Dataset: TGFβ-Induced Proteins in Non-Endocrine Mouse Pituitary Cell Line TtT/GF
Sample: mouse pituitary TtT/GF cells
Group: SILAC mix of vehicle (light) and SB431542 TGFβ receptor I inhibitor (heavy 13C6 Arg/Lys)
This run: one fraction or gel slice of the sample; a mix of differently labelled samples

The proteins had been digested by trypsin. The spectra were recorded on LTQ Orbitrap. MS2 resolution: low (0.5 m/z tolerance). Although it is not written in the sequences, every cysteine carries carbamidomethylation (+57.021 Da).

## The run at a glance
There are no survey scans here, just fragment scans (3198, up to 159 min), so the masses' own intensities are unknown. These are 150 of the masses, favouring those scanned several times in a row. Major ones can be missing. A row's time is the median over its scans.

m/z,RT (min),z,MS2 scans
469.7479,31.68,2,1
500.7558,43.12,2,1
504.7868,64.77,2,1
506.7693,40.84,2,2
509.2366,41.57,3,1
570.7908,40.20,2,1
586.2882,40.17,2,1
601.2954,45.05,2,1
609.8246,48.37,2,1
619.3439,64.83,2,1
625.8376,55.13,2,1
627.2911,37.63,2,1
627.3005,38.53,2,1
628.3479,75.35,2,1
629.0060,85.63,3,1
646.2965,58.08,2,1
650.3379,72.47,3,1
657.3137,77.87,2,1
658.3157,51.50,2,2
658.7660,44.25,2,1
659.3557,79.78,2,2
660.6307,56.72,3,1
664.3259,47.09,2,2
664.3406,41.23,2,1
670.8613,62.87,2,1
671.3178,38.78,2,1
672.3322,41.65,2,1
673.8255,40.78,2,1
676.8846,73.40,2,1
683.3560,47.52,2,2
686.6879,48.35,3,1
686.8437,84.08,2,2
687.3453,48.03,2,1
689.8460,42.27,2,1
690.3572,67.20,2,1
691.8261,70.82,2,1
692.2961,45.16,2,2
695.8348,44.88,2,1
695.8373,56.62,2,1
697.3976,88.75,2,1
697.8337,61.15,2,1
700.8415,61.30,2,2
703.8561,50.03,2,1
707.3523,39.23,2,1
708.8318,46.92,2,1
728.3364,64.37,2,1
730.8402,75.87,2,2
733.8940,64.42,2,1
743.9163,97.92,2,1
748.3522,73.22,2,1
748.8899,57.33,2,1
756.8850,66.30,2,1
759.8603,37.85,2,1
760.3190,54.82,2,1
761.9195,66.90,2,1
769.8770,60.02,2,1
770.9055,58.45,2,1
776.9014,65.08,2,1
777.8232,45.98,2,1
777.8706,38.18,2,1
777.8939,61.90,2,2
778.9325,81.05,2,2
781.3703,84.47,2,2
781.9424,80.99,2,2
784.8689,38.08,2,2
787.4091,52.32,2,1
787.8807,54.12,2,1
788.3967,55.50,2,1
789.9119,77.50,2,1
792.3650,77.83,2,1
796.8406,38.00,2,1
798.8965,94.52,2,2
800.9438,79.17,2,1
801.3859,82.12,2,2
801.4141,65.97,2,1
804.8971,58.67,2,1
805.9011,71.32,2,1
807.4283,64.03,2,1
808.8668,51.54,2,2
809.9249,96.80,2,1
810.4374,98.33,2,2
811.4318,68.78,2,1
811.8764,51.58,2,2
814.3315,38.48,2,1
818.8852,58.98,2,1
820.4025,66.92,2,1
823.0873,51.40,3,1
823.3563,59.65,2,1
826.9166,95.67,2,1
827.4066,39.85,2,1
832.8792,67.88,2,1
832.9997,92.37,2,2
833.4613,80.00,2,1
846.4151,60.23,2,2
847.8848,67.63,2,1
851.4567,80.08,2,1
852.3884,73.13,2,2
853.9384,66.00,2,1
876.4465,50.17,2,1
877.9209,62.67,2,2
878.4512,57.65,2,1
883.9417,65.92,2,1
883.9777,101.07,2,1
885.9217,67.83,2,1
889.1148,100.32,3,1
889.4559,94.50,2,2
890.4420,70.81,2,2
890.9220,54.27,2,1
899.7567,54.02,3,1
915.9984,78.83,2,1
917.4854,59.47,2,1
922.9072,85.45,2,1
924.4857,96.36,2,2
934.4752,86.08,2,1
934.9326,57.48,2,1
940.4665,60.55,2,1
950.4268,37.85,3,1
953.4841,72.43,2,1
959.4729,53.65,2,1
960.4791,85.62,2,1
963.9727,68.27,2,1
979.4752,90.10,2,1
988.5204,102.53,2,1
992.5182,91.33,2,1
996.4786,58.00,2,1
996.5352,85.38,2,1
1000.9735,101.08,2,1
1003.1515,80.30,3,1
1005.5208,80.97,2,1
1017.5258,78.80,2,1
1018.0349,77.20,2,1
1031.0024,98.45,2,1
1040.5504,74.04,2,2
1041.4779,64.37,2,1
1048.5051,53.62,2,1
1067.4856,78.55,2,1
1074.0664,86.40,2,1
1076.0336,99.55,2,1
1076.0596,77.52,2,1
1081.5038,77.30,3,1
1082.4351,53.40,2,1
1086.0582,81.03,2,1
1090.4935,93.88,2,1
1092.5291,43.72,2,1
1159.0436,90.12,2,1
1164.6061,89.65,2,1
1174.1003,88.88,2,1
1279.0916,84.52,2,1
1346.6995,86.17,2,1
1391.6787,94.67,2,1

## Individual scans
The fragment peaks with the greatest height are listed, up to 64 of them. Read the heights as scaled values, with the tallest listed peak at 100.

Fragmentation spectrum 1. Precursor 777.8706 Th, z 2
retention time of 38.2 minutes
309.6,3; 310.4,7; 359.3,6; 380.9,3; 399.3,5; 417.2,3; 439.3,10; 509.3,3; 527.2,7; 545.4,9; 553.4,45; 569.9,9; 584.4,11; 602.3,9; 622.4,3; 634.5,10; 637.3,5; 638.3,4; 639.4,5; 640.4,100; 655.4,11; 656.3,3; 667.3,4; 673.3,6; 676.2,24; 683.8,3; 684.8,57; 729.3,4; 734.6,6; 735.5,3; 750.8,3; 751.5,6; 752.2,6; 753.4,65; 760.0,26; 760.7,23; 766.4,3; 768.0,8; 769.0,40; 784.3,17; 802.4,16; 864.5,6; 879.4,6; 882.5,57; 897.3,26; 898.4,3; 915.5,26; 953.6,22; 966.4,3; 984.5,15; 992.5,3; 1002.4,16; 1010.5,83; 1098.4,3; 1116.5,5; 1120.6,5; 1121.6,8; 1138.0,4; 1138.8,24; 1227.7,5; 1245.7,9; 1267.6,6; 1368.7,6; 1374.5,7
Candidate peptides: {"SVTEQGAELSNEER(+6.02)": "99%"}
Ions assigned:
y2: 310.4
y3: 439.3
y4: 553.4
y5: 640.4
y6: 753.4
y7: 882.5
y8: 953.6
y9: 1010.5
y10++: 569.9
y11++: 634.5
y12: 1368.7
y12++: 684.8
y13++: 734.6
b4: 417.2
b5: 545.4
b6: 602.3
b7: 673.3
b8: 802.4
b9: 915.5
b10: 1002.4
b11: 1116.5
b12: 1245.7
y5-H2O: 622.4
y7-H2O: 864.5
y9-H2O: 992.5
y10-H2O: 1120.6
y10-NH3: 1121.6
b4-H2O: 399.3
b5-H2O: 527.2
b6-H2O: 584.4
b7-H2O: 655.4
b8-H2O: 784.3
b10-H2O: 984.5
b12-H2O: 1227.7
precursor-H2O++: 769.0

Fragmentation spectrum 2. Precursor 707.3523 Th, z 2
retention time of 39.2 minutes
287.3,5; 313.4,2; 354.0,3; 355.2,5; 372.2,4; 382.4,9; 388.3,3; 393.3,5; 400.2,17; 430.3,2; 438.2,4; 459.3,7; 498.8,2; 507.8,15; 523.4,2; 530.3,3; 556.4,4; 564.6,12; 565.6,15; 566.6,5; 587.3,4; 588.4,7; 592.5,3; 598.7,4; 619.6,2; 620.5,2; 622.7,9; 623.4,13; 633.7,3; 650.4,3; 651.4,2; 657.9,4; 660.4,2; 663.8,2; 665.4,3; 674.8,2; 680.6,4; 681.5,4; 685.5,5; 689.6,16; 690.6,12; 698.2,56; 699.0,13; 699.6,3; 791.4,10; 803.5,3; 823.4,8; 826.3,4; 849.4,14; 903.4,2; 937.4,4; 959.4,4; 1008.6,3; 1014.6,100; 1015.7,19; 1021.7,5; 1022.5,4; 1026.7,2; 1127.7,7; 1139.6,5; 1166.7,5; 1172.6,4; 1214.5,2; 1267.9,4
Candidate peptides: {"GGGDLPNSQEALQK": "99%"}
Ions assigned:
y3: 388.3
y4: 459.3
y5: 588.4
y7: 803.5
y9: 1014.6
y9++: 507.8
y10: 1127.7
y10++: 564.6
b4: 287.3
b5: 400.2
b9: 826.3
b12: 1139.6
b5-H2O: 382.4
b10-H2O: 937.4
b11-H2O: 1008.6
a5: 372.2
y9 iso1: 1015.7

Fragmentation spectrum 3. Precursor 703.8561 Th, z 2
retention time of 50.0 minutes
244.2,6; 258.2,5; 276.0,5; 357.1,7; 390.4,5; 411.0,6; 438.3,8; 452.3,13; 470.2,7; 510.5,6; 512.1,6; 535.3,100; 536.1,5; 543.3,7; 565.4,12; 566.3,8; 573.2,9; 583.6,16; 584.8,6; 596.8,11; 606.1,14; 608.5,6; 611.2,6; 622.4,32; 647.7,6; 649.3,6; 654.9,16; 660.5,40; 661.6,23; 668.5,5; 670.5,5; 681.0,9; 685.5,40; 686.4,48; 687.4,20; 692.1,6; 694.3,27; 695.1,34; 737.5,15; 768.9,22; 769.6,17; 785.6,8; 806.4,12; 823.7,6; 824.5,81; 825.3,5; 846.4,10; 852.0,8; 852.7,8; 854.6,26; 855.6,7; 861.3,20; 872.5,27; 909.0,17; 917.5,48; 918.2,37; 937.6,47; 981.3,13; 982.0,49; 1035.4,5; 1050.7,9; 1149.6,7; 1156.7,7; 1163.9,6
Candidate peptides: {"ENLLLSDSPPCR(+6.02)": "99%"}
Ions assigned:
y3: 438.3
y4: 535.3
y5: 622.4
y6: 737.5
y7: 824.5
y8: 937.6
y9: 1050.7
b2: 244.2
b4: 470.2
b5: 583.6
b6: 670.5
b7: 785.6
b8: 872.5
y7-H2O: 806.4
b4-H2O: 452.3
b5-H2O: 565.4
b8-H2O: 854.6
precursor-H2O++: 695.1
y4 iso1: 536.1
b5 iso1: 584.8
y7 iso1: 825.3

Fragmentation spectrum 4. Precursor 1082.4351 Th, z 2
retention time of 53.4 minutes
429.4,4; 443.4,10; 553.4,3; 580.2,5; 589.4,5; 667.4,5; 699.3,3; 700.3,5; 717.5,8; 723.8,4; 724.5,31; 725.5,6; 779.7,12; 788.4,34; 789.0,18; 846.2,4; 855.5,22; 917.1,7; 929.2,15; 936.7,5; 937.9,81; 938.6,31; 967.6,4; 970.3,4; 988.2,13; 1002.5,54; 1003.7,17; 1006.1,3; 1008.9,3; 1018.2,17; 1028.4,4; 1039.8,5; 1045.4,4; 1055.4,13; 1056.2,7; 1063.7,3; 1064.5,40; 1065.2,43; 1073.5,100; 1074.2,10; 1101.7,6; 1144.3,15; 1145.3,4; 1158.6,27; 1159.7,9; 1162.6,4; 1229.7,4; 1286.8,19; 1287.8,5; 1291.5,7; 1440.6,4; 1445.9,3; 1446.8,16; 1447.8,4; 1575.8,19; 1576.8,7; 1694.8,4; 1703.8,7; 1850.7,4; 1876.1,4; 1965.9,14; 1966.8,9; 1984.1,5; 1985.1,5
Candidate peptides: {"ECPSDECGAGVFMGSHFDR(+6.02)": "99%"}
Ions assigned:
y3: 443.4
y5: 667.4
y6: 724.5
y7: 855.5
y8: 1002.5
y9: 1101.7
y10: 1158.6
y11: 1229.7
y12: 1286.8
y13: 1446.8
y14: 1575.8
y14++: 788.4
y15++: 846.2
y17++: 937.9
y18++: 1018.2
b5: 589.4
b11: 1162.6
b13: 1440.6
y14-H2O++: 779.7
y17-H2O++: 929.2
b6-H2O: 700.3
b10-H2O: 1045.4
b16-H2O: 1703.8
b17-H2O: 1850.7
b18-H2O: 1965.9
precursor-H2O++: 1073.5
y6 iso1: 725.5
y8 iso1: 1003.7
y10 iso1: 1159.7
y12 iso1: 1287.8
y13 iso1: 1447.8
y14 iso1: 1576.8
b18-H2O iso1: 1966.8

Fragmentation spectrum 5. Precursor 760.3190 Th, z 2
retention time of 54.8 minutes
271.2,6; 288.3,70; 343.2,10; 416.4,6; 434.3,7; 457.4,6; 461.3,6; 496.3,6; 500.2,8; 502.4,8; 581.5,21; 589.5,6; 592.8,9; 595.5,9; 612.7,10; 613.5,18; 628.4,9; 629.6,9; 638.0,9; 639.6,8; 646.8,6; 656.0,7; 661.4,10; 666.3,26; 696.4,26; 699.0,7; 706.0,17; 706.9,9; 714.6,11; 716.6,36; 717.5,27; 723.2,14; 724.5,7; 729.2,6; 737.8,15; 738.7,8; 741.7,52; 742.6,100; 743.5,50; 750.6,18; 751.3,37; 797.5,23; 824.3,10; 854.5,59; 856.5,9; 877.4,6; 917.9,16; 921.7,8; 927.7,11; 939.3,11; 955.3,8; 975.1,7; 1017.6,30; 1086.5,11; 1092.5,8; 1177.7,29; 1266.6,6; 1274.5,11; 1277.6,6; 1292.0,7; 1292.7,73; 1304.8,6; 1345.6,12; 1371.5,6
Candidate peptides: {"NIDCYGTDFCVR": "99%"}
Ions assigned:
y3: 434.3
y4: 581.5
y5: 696.4
y6: 797.5
y7: 854.5
y8: 1017.6
y9: 1177.7
y9++: 589.5
y10: 1292.7
y10++: 646.8
b3: 343.2
b5: 666.3
b7: 824.3
b8: 939.3
b9: 1086.5
b11: 1345.6
y3-H2O: 416.4
y10-H2O: 1274.5
y10-H2O++: 638.0
precursor-H2O++: 751.3

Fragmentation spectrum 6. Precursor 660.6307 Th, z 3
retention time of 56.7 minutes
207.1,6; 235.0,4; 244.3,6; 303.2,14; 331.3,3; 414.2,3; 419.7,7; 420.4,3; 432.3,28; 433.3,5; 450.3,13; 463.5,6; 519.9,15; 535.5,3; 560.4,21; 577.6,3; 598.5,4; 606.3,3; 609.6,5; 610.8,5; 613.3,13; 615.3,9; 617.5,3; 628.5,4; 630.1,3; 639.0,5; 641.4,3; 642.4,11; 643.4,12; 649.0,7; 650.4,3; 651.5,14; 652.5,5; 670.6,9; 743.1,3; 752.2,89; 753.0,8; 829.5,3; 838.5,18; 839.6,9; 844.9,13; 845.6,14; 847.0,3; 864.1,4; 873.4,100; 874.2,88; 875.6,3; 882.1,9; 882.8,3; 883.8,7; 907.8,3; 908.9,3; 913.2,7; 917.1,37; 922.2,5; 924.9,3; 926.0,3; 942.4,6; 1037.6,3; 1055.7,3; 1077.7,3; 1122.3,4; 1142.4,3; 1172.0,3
Candidate peptides: {"FSGWYDADLSPAGHEEAK": "99%"}
Ions assigned:
y5: 613.3
y8: 838.5
y9++: 463.5
y10++: 519.9
y11++: 577.6
y13++: 670.6
y14++: 752.2
y15++: 844.9
y16++: 873.4
y17++: 917.1
b2: 235.0
b5: 641.4
b8: 942.4
b9: 1055.7
b16++: 882.1
a2: 207.1
a4: 450.3
y8 iso1: 839.6

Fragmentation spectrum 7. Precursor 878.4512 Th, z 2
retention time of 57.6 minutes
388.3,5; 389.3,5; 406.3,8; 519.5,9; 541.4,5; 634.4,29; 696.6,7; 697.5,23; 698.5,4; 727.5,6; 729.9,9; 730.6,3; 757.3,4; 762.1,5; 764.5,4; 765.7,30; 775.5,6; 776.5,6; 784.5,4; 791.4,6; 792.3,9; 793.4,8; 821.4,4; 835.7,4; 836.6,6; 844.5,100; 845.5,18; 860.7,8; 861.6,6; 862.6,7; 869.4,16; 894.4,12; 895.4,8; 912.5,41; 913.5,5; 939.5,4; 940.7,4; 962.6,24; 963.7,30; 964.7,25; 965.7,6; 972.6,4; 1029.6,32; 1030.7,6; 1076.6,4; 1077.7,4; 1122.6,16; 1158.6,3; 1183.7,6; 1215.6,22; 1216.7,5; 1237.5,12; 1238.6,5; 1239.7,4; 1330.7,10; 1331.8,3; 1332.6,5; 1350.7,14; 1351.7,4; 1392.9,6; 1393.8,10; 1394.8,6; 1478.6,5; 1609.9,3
Candidate peptides: {"ILAQDGEGQPIDIQMK": "99%"}
Ions assigned:
y3: 406.3
y4: 519.5
y5: 634.4
y7: 844.5
y8: 972.6
y9: 1029.6
y10: 1158.6
y11: 1215.6
y12: 1330.7
y13++: 729.9
y14++: 765.7
b5: 541.4
b7: 727.5
b8: 784.5
b9: 912.5
b11: 1122.6
b12: 1237.5
b13: 1350.7
b15: 1609.9
y3-H2O: 388.3
b9-H2O: 894.4
b13-H2O: 1332.6
precursor-H2O++: 869.4
y7 iso1: 845.5
b9 iso1: 913.5
y9 iso1: 1030.7
y11 iso1: 1216.7
b12 iso1: 1238.6
y12 iso1: 1331.8
b13 iso1: 1351.7

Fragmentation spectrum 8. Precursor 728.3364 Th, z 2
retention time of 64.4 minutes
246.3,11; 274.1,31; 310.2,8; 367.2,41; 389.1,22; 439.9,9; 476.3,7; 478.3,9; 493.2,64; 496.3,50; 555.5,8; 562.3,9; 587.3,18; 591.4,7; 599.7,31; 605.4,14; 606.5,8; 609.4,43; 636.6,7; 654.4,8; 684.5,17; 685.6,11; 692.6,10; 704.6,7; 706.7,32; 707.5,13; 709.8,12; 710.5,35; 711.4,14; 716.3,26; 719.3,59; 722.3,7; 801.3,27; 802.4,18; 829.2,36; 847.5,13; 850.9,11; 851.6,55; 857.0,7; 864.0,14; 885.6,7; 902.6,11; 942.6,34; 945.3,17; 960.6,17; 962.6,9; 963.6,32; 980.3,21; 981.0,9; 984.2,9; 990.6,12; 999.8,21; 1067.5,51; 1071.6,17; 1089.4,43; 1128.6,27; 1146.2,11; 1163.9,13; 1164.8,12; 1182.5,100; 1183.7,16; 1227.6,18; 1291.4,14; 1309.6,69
Candidate peptides: {"SWDSEEILEGYK": "99%"}
Ions assigned:
y2: 310.2
y3: 367.2
y4: 496.3
y5: 609.4
y7: 851.6
y9: 1067.5
y10: 1182.5
b2: 274.1
b3: 389.1
b4: 476.3
b5: 605.4
b7: 847.5
b9: 1089.4
b11: 1309.6
y4-H2O: 478.3
y5-H2O: 591.4
y6-H2O: 704.6
y8-H2O: 962.6
b5-H2O: 587.3
b6-H2O: 716.3
b10-H2O: 1128.6
a2: 246.3
precursor-H2O++: 719.3
y10 iso1: 1183.7

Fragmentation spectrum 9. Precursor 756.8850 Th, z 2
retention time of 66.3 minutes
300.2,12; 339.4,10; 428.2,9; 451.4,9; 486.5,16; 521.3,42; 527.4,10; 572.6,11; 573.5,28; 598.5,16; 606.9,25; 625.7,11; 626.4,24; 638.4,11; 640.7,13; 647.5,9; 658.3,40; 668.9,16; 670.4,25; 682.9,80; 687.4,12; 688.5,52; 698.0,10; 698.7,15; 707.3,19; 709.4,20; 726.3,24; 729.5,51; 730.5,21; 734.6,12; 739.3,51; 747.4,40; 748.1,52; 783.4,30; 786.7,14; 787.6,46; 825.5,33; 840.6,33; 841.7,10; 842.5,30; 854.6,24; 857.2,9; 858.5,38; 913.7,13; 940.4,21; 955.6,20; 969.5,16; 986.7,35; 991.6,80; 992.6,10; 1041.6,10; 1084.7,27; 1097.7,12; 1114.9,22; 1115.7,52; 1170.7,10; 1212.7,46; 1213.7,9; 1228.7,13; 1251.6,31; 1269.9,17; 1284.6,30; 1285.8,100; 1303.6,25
Candidate peptides: {"VQGLEQAVDSFEGK(+6.02)": "99%"}
Ions assigned:
y3: 339.4
y4: 486.5
y5: 573.5
y6: 688.5
y7: 787.6
y8: 858.5
y9: 986.7
y10: 1115.7
y11: 1228.7
y12: 1285.8
b5: 527.4
b8: 825.5
b12: 1303.6
y6-H2O: 670.4
y10-H2O: 1097.7
b6-NH3: 638.4
b7-NH3: 709.4
precursor-H2O++: 748.1

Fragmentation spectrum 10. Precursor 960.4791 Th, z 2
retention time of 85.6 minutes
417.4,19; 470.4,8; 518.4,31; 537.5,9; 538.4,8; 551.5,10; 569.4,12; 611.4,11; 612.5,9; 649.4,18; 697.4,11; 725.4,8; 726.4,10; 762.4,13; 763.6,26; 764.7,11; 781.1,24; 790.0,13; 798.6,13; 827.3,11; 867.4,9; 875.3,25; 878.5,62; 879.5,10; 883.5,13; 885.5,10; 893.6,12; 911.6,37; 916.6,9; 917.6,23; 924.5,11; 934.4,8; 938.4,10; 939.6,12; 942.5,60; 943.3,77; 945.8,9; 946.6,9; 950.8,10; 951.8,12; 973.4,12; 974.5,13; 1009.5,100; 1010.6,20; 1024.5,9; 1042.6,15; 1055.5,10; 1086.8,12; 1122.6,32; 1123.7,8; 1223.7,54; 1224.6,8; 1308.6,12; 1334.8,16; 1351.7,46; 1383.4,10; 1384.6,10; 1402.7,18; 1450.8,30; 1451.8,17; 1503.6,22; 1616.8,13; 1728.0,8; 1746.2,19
Candidate peptides: {"ELVQVQTLMDNMTLER": "99%"}
Ions assigned:
y3: 417.4
y4: 518.4
y5: 649.4
y6: 763.6
y7: 878.5
y8: 1009.5
y9: 1122.6
y10: 1223.7
y11: 1351.7
y12: 1450.8
y13++: 790.0
b4: 470.4
b5: 569.4
b6: 697.4
b7: 798.6
b8: 911.6
b9: 1042.6
b12: 1402.7
b14: 1616.8
y13-H2O++: 781.1
b5-H2O: 551.5
b8-H2O: 893.6
b12-H2O: 1384.6
precursor-H2O++: 951.8
y6 iso1: 764.7
y7 iso1: 879.5
y8 iso1: 1010.6
y9 iso1: 1123.7
y10 iso1: 1224.6
y12 iso1: 1451.8

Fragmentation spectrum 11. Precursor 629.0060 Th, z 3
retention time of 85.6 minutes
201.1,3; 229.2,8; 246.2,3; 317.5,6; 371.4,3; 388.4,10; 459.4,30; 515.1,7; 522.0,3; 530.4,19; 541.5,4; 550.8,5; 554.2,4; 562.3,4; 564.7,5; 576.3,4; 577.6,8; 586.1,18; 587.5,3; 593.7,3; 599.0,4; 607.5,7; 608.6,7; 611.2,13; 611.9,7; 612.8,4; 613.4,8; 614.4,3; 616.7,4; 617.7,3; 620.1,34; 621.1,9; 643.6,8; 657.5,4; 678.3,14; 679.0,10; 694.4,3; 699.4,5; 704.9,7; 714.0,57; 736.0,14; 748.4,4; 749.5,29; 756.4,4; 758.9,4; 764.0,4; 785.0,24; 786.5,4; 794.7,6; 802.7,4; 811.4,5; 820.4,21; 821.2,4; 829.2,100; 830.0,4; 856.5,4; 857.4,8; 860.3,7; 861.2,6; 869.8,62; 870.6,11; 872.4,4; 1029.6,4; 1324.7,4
Candidate peptides: {"DIGEGNLSTAAAAALAAAAVK": "99%"}
Ions assigned:
y2: 246.2
y3: 317.5
y4: 388.4
y5: 459.4
y6: 530.4
y7: 643.6
y10: 856.5
y17++: 736.0
y19++: 829.2
b2: 229.2
b7: 699.4
b8: 786.5
b11: 1029.6
b15++: 678.3
b16++: 714.0
b17++: 749.5
b18++: 785.0
b20++: 869.8
a2: 201.1
b6 or b13++: 586.1
b19++ or y19-H2O++: 820.4

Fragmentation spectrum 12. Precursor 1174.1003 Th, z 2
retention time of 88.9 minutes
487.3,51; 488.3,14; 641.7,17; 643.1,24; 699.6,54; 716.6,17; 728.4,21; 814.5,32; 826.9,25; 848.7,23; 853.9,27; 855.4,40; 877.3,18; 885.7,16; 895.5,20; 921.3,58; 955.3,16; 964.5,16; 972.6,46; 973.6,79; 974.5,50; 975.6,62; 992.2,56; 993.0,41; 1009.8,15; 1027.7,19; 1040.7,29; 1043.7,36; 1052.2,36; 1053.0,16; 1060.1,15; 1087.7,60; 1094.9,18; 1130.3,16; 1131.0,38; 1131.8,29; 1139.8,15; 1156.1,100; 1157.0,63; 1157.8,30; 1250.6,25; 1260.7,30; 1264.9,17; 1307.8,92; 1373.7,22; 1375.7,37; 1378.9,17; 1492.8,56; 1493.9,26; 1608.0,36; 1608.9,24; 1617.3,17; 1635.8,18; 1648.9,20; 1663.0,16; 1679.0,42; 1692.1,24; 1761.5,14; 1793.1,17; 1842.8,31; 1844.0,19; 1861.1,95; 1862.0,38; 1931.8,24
Candidate peptides: {"MLPTIIADNAGYDSADLVAQLR": "99%"}
Ions assigned:
y4: 487.3
y6: 699.6
y7: 814.5
y8: 885.7
y9: 972.6
y10: 1087.7
y11: 1250.6
y12: 1307.8
y13: 1378.9
y14: 1492.8
y15: 1608.0
y16: 1679.0
y20++: 1052.2
b8: 855.4
b10: 1040.7
b12: 1260.7
b13: 1375.7
b16: 1648.9
b18: 1861.1
b19: 1931.8
a6: 641.7
y4 iso1: 488.3
y14 iso1: 1493.9
y15 iso1: 1608.9
b18 iso1: 1862.0

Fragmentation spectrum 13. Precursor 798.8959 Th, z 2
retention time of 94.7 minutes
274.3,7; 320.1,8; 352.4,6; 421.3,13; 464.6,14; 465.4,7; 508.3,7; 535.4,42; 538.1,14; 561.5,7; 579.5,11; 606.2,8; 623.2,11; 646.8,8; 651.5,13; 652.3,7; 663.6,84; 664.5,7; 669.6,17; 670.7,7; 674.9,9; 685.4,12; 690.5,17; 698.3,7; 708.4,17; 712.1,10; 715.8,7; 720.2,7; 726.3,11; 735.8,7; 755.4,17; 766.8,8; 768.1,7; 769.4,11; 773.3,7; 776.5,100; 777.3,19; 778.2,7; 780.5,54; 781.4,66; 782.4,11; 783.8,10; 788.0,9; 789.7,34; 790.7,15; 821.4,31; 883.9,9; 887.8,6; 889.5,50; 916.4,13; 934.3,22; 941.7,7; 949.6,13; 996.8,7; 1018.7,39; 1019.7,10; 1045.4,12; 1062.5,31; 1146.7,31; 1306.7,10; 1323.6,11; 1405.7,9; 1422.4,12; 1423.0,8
Candidate peptides: {"FGDMQEIIQNFVR": "99%"}
Ions assigned:
y2: 274.3
y3: 421.3
y4: 535.4
y5: 663.6
y6: 776.5
y7: 889.5
y8: 1018.7
y9: 1146.7
b3: 320.1
b5: 579.5
b6: 708.4
b7: 821.4
b8: 934.3
b9: 1062.5
b11: 1323.6
b5-H2O: 561.5
b8-H2O: 916.4
b11-NH3: 1306.7
b12-NH3: 1405.7
precursor-H2O++: 789.7
y5 iso1: 664.5
y6 iso1: 777.3
y8 iso1: 1019.7

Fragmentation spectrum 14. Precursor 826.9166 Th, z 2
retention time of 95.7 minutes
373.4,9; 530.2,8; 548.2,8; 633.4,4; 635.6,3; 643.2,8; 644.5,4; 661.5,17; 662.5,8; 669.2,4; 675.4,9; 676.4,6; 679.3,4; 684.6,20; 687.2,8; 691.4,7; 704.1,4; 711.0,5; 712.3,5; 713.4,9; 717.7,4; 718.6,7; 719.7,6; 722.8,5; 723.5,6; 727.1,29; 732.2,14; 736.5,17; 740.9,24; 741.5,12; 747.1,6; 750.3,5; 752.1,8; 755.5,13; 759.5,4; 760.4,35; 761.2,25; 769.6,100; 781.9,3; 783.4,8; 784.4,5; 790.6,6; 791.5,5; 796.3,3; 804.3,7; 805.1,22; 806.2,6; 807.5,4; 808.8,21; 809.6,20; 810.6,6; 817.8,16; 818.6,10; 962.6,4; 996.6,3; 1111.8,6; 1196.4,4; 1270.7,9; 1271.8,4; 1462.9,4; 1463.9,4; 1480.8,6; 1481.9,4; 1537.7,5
Candidate peptides: {"EDVLSFIQSHNPLGP": "99%"}
Ions assigned:
y9: 962.6
b6: 691.4
b7: 804.3
b11: 1270.7
b12++: 684.6
b13: 1480.8
b13++: 740.9
b14: 1537.7
b14++: 769.6
b13-H2O: 1462.9
b14-H2O++: 760.4
precursor-H2O++: 817.8
b11 iso1: 1271.8
b13 iso1: 1481.9

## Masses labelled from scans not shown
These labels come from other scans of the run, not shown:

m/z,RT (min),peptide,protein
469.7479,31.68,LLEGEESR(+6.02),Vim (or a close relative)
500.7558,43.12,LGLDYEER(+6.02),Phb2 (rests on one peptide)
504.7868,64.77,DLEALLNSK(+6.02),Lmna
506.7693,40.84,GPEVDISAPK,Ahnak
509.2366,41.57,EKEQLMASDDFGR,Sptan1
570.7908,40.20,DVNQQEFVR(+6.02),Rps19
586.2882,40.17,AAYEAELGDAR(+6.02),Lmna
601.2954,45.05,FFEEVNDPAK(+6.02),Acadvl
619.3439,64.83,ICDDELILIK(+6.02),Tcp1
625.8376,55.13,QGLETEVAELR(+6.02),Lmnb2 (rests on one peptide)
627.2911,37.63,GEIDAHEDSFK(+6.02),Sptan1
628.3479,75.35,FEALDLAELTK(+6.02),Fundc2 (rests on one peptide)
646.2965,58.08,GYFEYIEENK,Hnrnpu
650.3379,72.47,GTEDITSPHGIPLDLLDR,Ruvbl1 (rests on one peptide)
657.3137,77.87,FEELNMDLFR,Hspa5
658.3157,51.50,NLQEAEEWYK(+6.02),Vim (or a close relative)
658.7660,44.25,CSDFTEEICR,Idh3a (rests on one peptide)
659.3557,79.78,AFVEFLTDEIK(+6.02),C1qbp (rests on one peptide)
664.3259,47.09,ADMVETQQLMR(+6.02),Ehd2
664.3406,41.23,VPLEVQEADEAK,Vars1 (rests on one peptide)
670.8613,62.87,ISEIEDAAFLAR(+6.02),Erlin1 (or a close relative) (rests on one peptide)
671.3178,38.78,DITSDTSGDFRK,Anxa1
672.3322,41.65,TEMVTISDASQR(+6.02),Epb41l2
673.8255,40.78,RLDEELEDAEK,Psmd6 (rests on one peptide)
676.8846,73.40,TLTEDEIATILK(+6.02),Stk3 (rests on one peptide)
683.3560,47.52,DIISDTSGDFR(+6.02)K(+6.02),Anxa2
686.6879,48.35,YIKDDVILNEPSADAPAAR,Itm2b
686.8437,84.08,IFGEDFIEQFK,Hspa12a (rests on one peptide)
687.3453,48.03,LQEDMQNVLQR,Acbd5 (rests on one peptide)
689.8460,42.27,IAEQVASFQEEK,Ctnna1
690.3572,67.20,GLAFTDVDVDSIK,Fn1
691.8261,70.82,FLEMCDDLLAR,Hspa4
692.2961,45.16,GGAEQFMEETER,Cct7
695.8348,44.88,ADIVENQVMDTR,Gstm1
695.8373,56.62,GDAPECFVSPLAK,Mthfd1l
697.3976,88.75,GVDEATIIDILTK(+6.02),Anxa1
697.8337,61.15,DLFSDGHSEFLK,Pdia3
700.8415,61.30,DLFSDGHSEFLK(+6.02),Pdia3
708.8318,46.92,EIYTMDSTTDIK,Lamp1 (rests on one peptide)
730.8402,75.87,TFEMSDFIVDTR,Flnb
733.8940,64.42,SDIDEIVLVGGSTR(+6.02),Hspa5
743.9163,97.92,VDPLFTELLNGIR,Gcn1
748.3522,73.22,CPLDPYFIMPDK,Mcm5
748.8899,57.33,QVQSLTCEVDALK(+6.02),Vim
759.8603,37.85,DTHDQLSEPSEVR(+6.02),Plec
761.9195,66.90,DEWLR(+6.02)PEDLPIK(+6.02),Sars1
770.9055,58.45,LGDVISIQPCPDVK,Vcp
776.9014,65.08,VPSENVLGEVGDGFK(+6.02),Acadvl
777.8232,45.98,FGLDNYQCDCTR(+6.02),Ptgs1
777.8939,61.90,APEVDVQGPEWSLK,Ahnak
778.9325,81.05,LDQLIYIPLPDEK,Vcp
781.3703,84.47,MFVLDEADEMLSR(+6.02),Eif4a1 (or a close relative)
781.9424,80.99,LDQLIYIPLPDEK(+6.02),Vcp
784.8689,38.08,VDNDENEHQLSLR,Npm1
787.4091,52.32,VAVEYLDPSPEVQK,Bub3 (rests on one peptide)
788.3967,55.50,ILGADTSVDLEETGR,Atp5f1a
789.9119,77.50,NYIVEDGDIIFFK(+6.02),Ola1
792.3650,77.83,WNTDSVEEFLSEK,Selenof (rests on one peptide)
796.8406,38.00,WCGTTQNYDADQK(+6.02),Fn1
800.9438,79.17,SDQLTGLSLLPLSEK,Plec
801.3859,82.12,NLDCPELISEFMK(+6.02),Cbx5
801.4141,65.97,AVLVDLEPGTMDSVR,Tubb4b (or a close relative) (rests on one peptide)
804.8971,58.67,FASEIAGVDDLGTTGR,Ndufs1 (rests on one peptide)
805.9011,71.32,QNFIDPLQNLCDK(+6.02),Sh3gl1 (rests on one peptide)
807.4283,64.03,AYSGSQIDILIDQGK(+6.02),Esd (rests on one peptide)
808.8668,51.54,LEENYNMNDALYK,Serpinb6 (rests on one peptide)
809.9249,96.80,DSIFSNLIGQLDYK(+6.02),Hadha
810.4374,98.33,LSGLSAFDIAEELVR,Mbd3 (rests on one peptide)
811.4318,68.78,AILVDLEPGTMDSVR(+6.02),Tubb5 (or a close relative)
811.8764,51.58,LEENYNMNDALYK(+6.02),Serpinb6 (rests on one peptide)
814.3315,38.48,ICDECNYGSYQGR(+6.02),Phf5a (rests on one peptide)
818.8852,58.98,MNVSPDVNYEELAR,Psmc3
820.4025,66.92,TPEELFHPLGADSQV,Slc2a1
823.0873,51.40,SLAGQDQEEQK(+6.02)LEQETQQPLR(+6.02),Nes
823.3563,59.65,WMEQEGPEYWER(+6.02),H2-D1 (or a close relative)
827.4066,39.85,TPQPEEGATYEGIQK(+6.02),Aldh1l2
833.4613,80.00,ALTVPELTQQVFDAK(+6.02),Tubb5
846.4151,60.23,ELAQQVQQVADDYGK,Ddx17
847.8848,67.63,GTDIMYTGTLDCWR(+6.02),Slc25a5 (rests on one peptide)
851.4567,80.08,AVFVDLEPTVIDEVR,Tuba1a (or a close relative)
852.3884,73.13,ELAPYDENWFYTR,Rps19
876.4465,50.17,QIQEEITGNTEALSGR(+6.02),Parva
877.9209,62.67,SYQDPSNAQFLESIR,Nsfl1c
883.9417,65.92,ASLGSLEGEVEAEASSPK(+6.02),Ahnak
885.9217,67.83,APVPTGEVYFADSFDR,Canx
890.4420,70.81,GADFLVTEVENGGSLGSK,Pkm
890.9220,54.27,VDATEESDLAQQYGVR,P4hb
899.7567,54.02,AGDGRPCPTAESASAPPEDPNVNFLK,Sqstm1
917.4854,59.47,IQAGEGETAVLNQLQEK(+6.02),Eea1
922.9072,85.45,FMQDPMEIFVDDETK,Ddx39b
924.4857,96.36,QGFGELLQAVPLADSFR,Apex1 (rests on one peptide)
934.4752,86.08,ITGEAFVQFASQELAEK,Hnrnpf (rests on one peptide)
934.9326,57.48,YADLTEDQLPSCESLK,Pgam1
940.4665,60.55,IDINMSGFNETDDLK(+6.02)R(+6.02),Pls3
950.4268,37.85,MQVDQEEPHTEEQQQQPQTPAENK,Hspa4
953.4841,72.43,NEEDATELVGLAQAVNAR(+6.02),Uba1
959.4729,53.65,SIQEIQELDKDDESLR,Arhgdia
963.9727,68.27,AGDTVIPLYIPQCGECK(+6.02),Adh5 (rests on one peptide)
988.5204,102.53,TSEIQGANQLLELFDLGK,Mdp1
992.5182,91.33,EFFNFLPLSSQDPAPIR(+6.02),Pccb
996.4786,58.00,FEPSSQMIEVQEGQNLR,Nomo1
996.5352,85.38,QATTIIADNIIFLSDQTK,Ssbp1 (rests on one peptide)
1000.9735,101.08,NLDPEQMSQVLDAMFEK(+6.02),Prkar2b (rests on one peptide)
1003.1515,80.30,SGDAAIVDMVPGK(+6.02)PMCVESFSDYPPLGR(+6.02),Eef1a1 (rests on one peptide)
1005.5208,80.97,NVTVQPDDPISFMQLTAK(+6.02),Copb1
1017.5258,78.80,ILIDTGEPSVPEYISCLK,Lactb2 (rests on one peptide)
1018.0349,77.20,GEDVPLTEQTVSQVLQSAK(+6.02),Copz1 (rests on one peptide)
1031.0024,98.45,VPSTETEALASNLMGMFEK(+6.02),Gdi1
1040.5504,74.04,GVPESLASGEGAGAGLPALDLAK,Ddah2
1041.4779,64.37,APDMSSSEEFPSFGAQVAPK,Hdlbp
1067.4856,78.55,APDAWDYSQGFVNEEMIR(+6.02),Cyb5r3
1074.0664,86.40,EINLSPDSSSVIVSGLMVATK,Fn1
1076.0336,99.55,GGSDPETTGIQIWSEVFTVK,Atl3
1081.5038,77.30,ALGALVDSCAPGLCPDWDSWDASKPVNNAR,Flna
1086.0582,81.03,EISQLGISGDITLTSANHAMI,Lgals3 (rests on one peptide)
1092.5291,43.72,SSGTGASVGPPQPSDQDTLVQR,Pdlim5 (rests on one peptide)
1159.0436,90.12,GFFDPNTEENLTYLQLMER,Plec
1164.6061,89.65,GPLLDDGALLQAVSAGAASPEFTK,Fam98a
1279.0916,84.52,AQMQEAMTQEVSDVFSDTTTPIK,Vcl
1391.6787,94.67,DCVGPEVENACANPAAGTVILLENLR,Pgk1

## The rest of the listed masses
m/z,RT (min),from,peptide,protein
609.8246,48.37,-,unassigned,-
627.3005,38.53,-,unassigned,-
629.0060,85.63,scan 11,DIGEGNLSTAAAAALAAAAVK,Smarcc2
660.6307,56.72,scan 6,FSGWYDADLSPAGHEEAK,Pgam1
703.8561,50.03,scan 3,ENLLLSDSPPCR(+6.02),Rock2
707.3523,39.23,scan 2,GGGDLPNSQEALQK,Ddah2
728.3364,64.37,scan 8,SWDSEEILEGYK,Nars1
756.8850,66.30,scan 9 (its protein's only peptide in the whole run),VQGLEQAVDSFEGK(+6.02),Bag3 (rests on one peptide)
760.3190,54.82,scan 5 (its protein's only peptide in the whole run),NIDCYGTDFCVR,Mboat7 (rests on one peptide)
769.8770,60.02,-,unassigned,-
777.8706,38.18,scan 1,SVTEQGAELSNEER(+6.02),Ywhaz
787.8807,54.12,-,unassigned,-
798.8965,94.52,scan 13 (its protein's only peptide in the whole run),FGDMQEIIQNFVR,Ndrg2 (rests on one peptide)
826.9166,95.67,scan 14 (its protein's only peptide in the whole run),EDVLSFIQSHNPLGP,Cmtr1 (rests on one peptide)
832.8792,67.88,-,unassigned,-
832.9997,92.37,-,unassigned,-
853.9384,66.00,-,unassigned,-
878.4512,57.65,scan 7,ILAQDGEGQPIDIQMK,Flnb
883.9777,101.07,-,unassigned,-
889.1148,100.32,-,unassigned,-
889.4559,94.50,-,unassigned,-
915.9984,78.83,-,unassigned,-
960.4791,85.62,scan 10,ELVQVQTLMDNMTLER,Eea1
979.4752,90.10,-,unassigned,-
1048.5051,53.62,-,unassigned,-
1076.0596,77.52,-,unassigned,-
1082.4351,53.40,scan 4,ECPSDECGAGVFMGSHFDR(+6.02),Rps27a
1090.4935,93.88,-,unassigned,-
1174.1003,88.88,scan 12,MLPTIIADNAGYDSADLVAQLR,Cct2
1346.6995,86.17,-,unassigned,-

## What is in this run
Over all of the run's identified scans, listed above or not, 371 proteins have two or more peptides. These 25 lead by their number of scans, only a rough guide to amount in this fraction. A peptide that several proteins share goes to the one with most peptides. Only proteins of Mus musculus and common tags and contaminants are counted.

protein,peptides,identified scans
"AHNAK nucleoprotein (Ahnak, E9Q616)",41,68
"Actin, cytoplasmic 2 (Actg1, P63260) (or a close relative)",4,61
"Plectin (Plec, Q9QXS1)",36,59
"Myosin-9 (Myh9, Q8VDD5)",25,41
"Vimentin (Vim, P20152)",12,29
"Pyruvate kinase PKM (Pkm, P52480)",11,29
"Filamin-A (Flna, Q8BTM8)",17,27
"Fibronectin (Fn1, P11276)",13,25
"Spectrin alpha chain, non-erythrocytic 1 (Sptan1, P16546)",14,24
"Transitional endoplasmic reticulum ATPase (Vcp, Q01853)",9,21
"Filamin-B (Flnb, Q80X90)",10,20
"Nestin (Nes, Q6P5H2)",15,19
"Annexin A2 (Anxa2, P07356)",6,19
"Alpha-actinin-4 (Actn4, P57780)",9,18
"Alpha-actinin-1 (Actn1, Q7TPR4)",11,17
"Prelamin-A/C (Lmna, P48678)",8,16
"Spectrin beta chain, non-erythrocytic 1 (Sptbn1, Q62261)",12,15
"Ras GTPase-activating-like protein IQGAP1 (Iqgap1, Q9JKF1)",8,15
"Talin-1 (Tln1, P26039)",9,13
"60 kDa heat shock protein, mitochondrial (Hspd1, P63038)",7,12
"Importin-5 (Ipo5, Q8BKC5)",6,12
"Ubiquitin-like modifier-activating enzyme 1 (Uba1, Q02053)",6,11
"Annexin A1 (Anxa1, P10107)",6,11
"Cytoplasmic dynein 1 heavy chain 1 (Dync1h1, Q9JHU4)",7,10
"Sodium/potassium-transporting ATPase subunit alpha-1 (Atp1a1, Q8VDN2)",6,10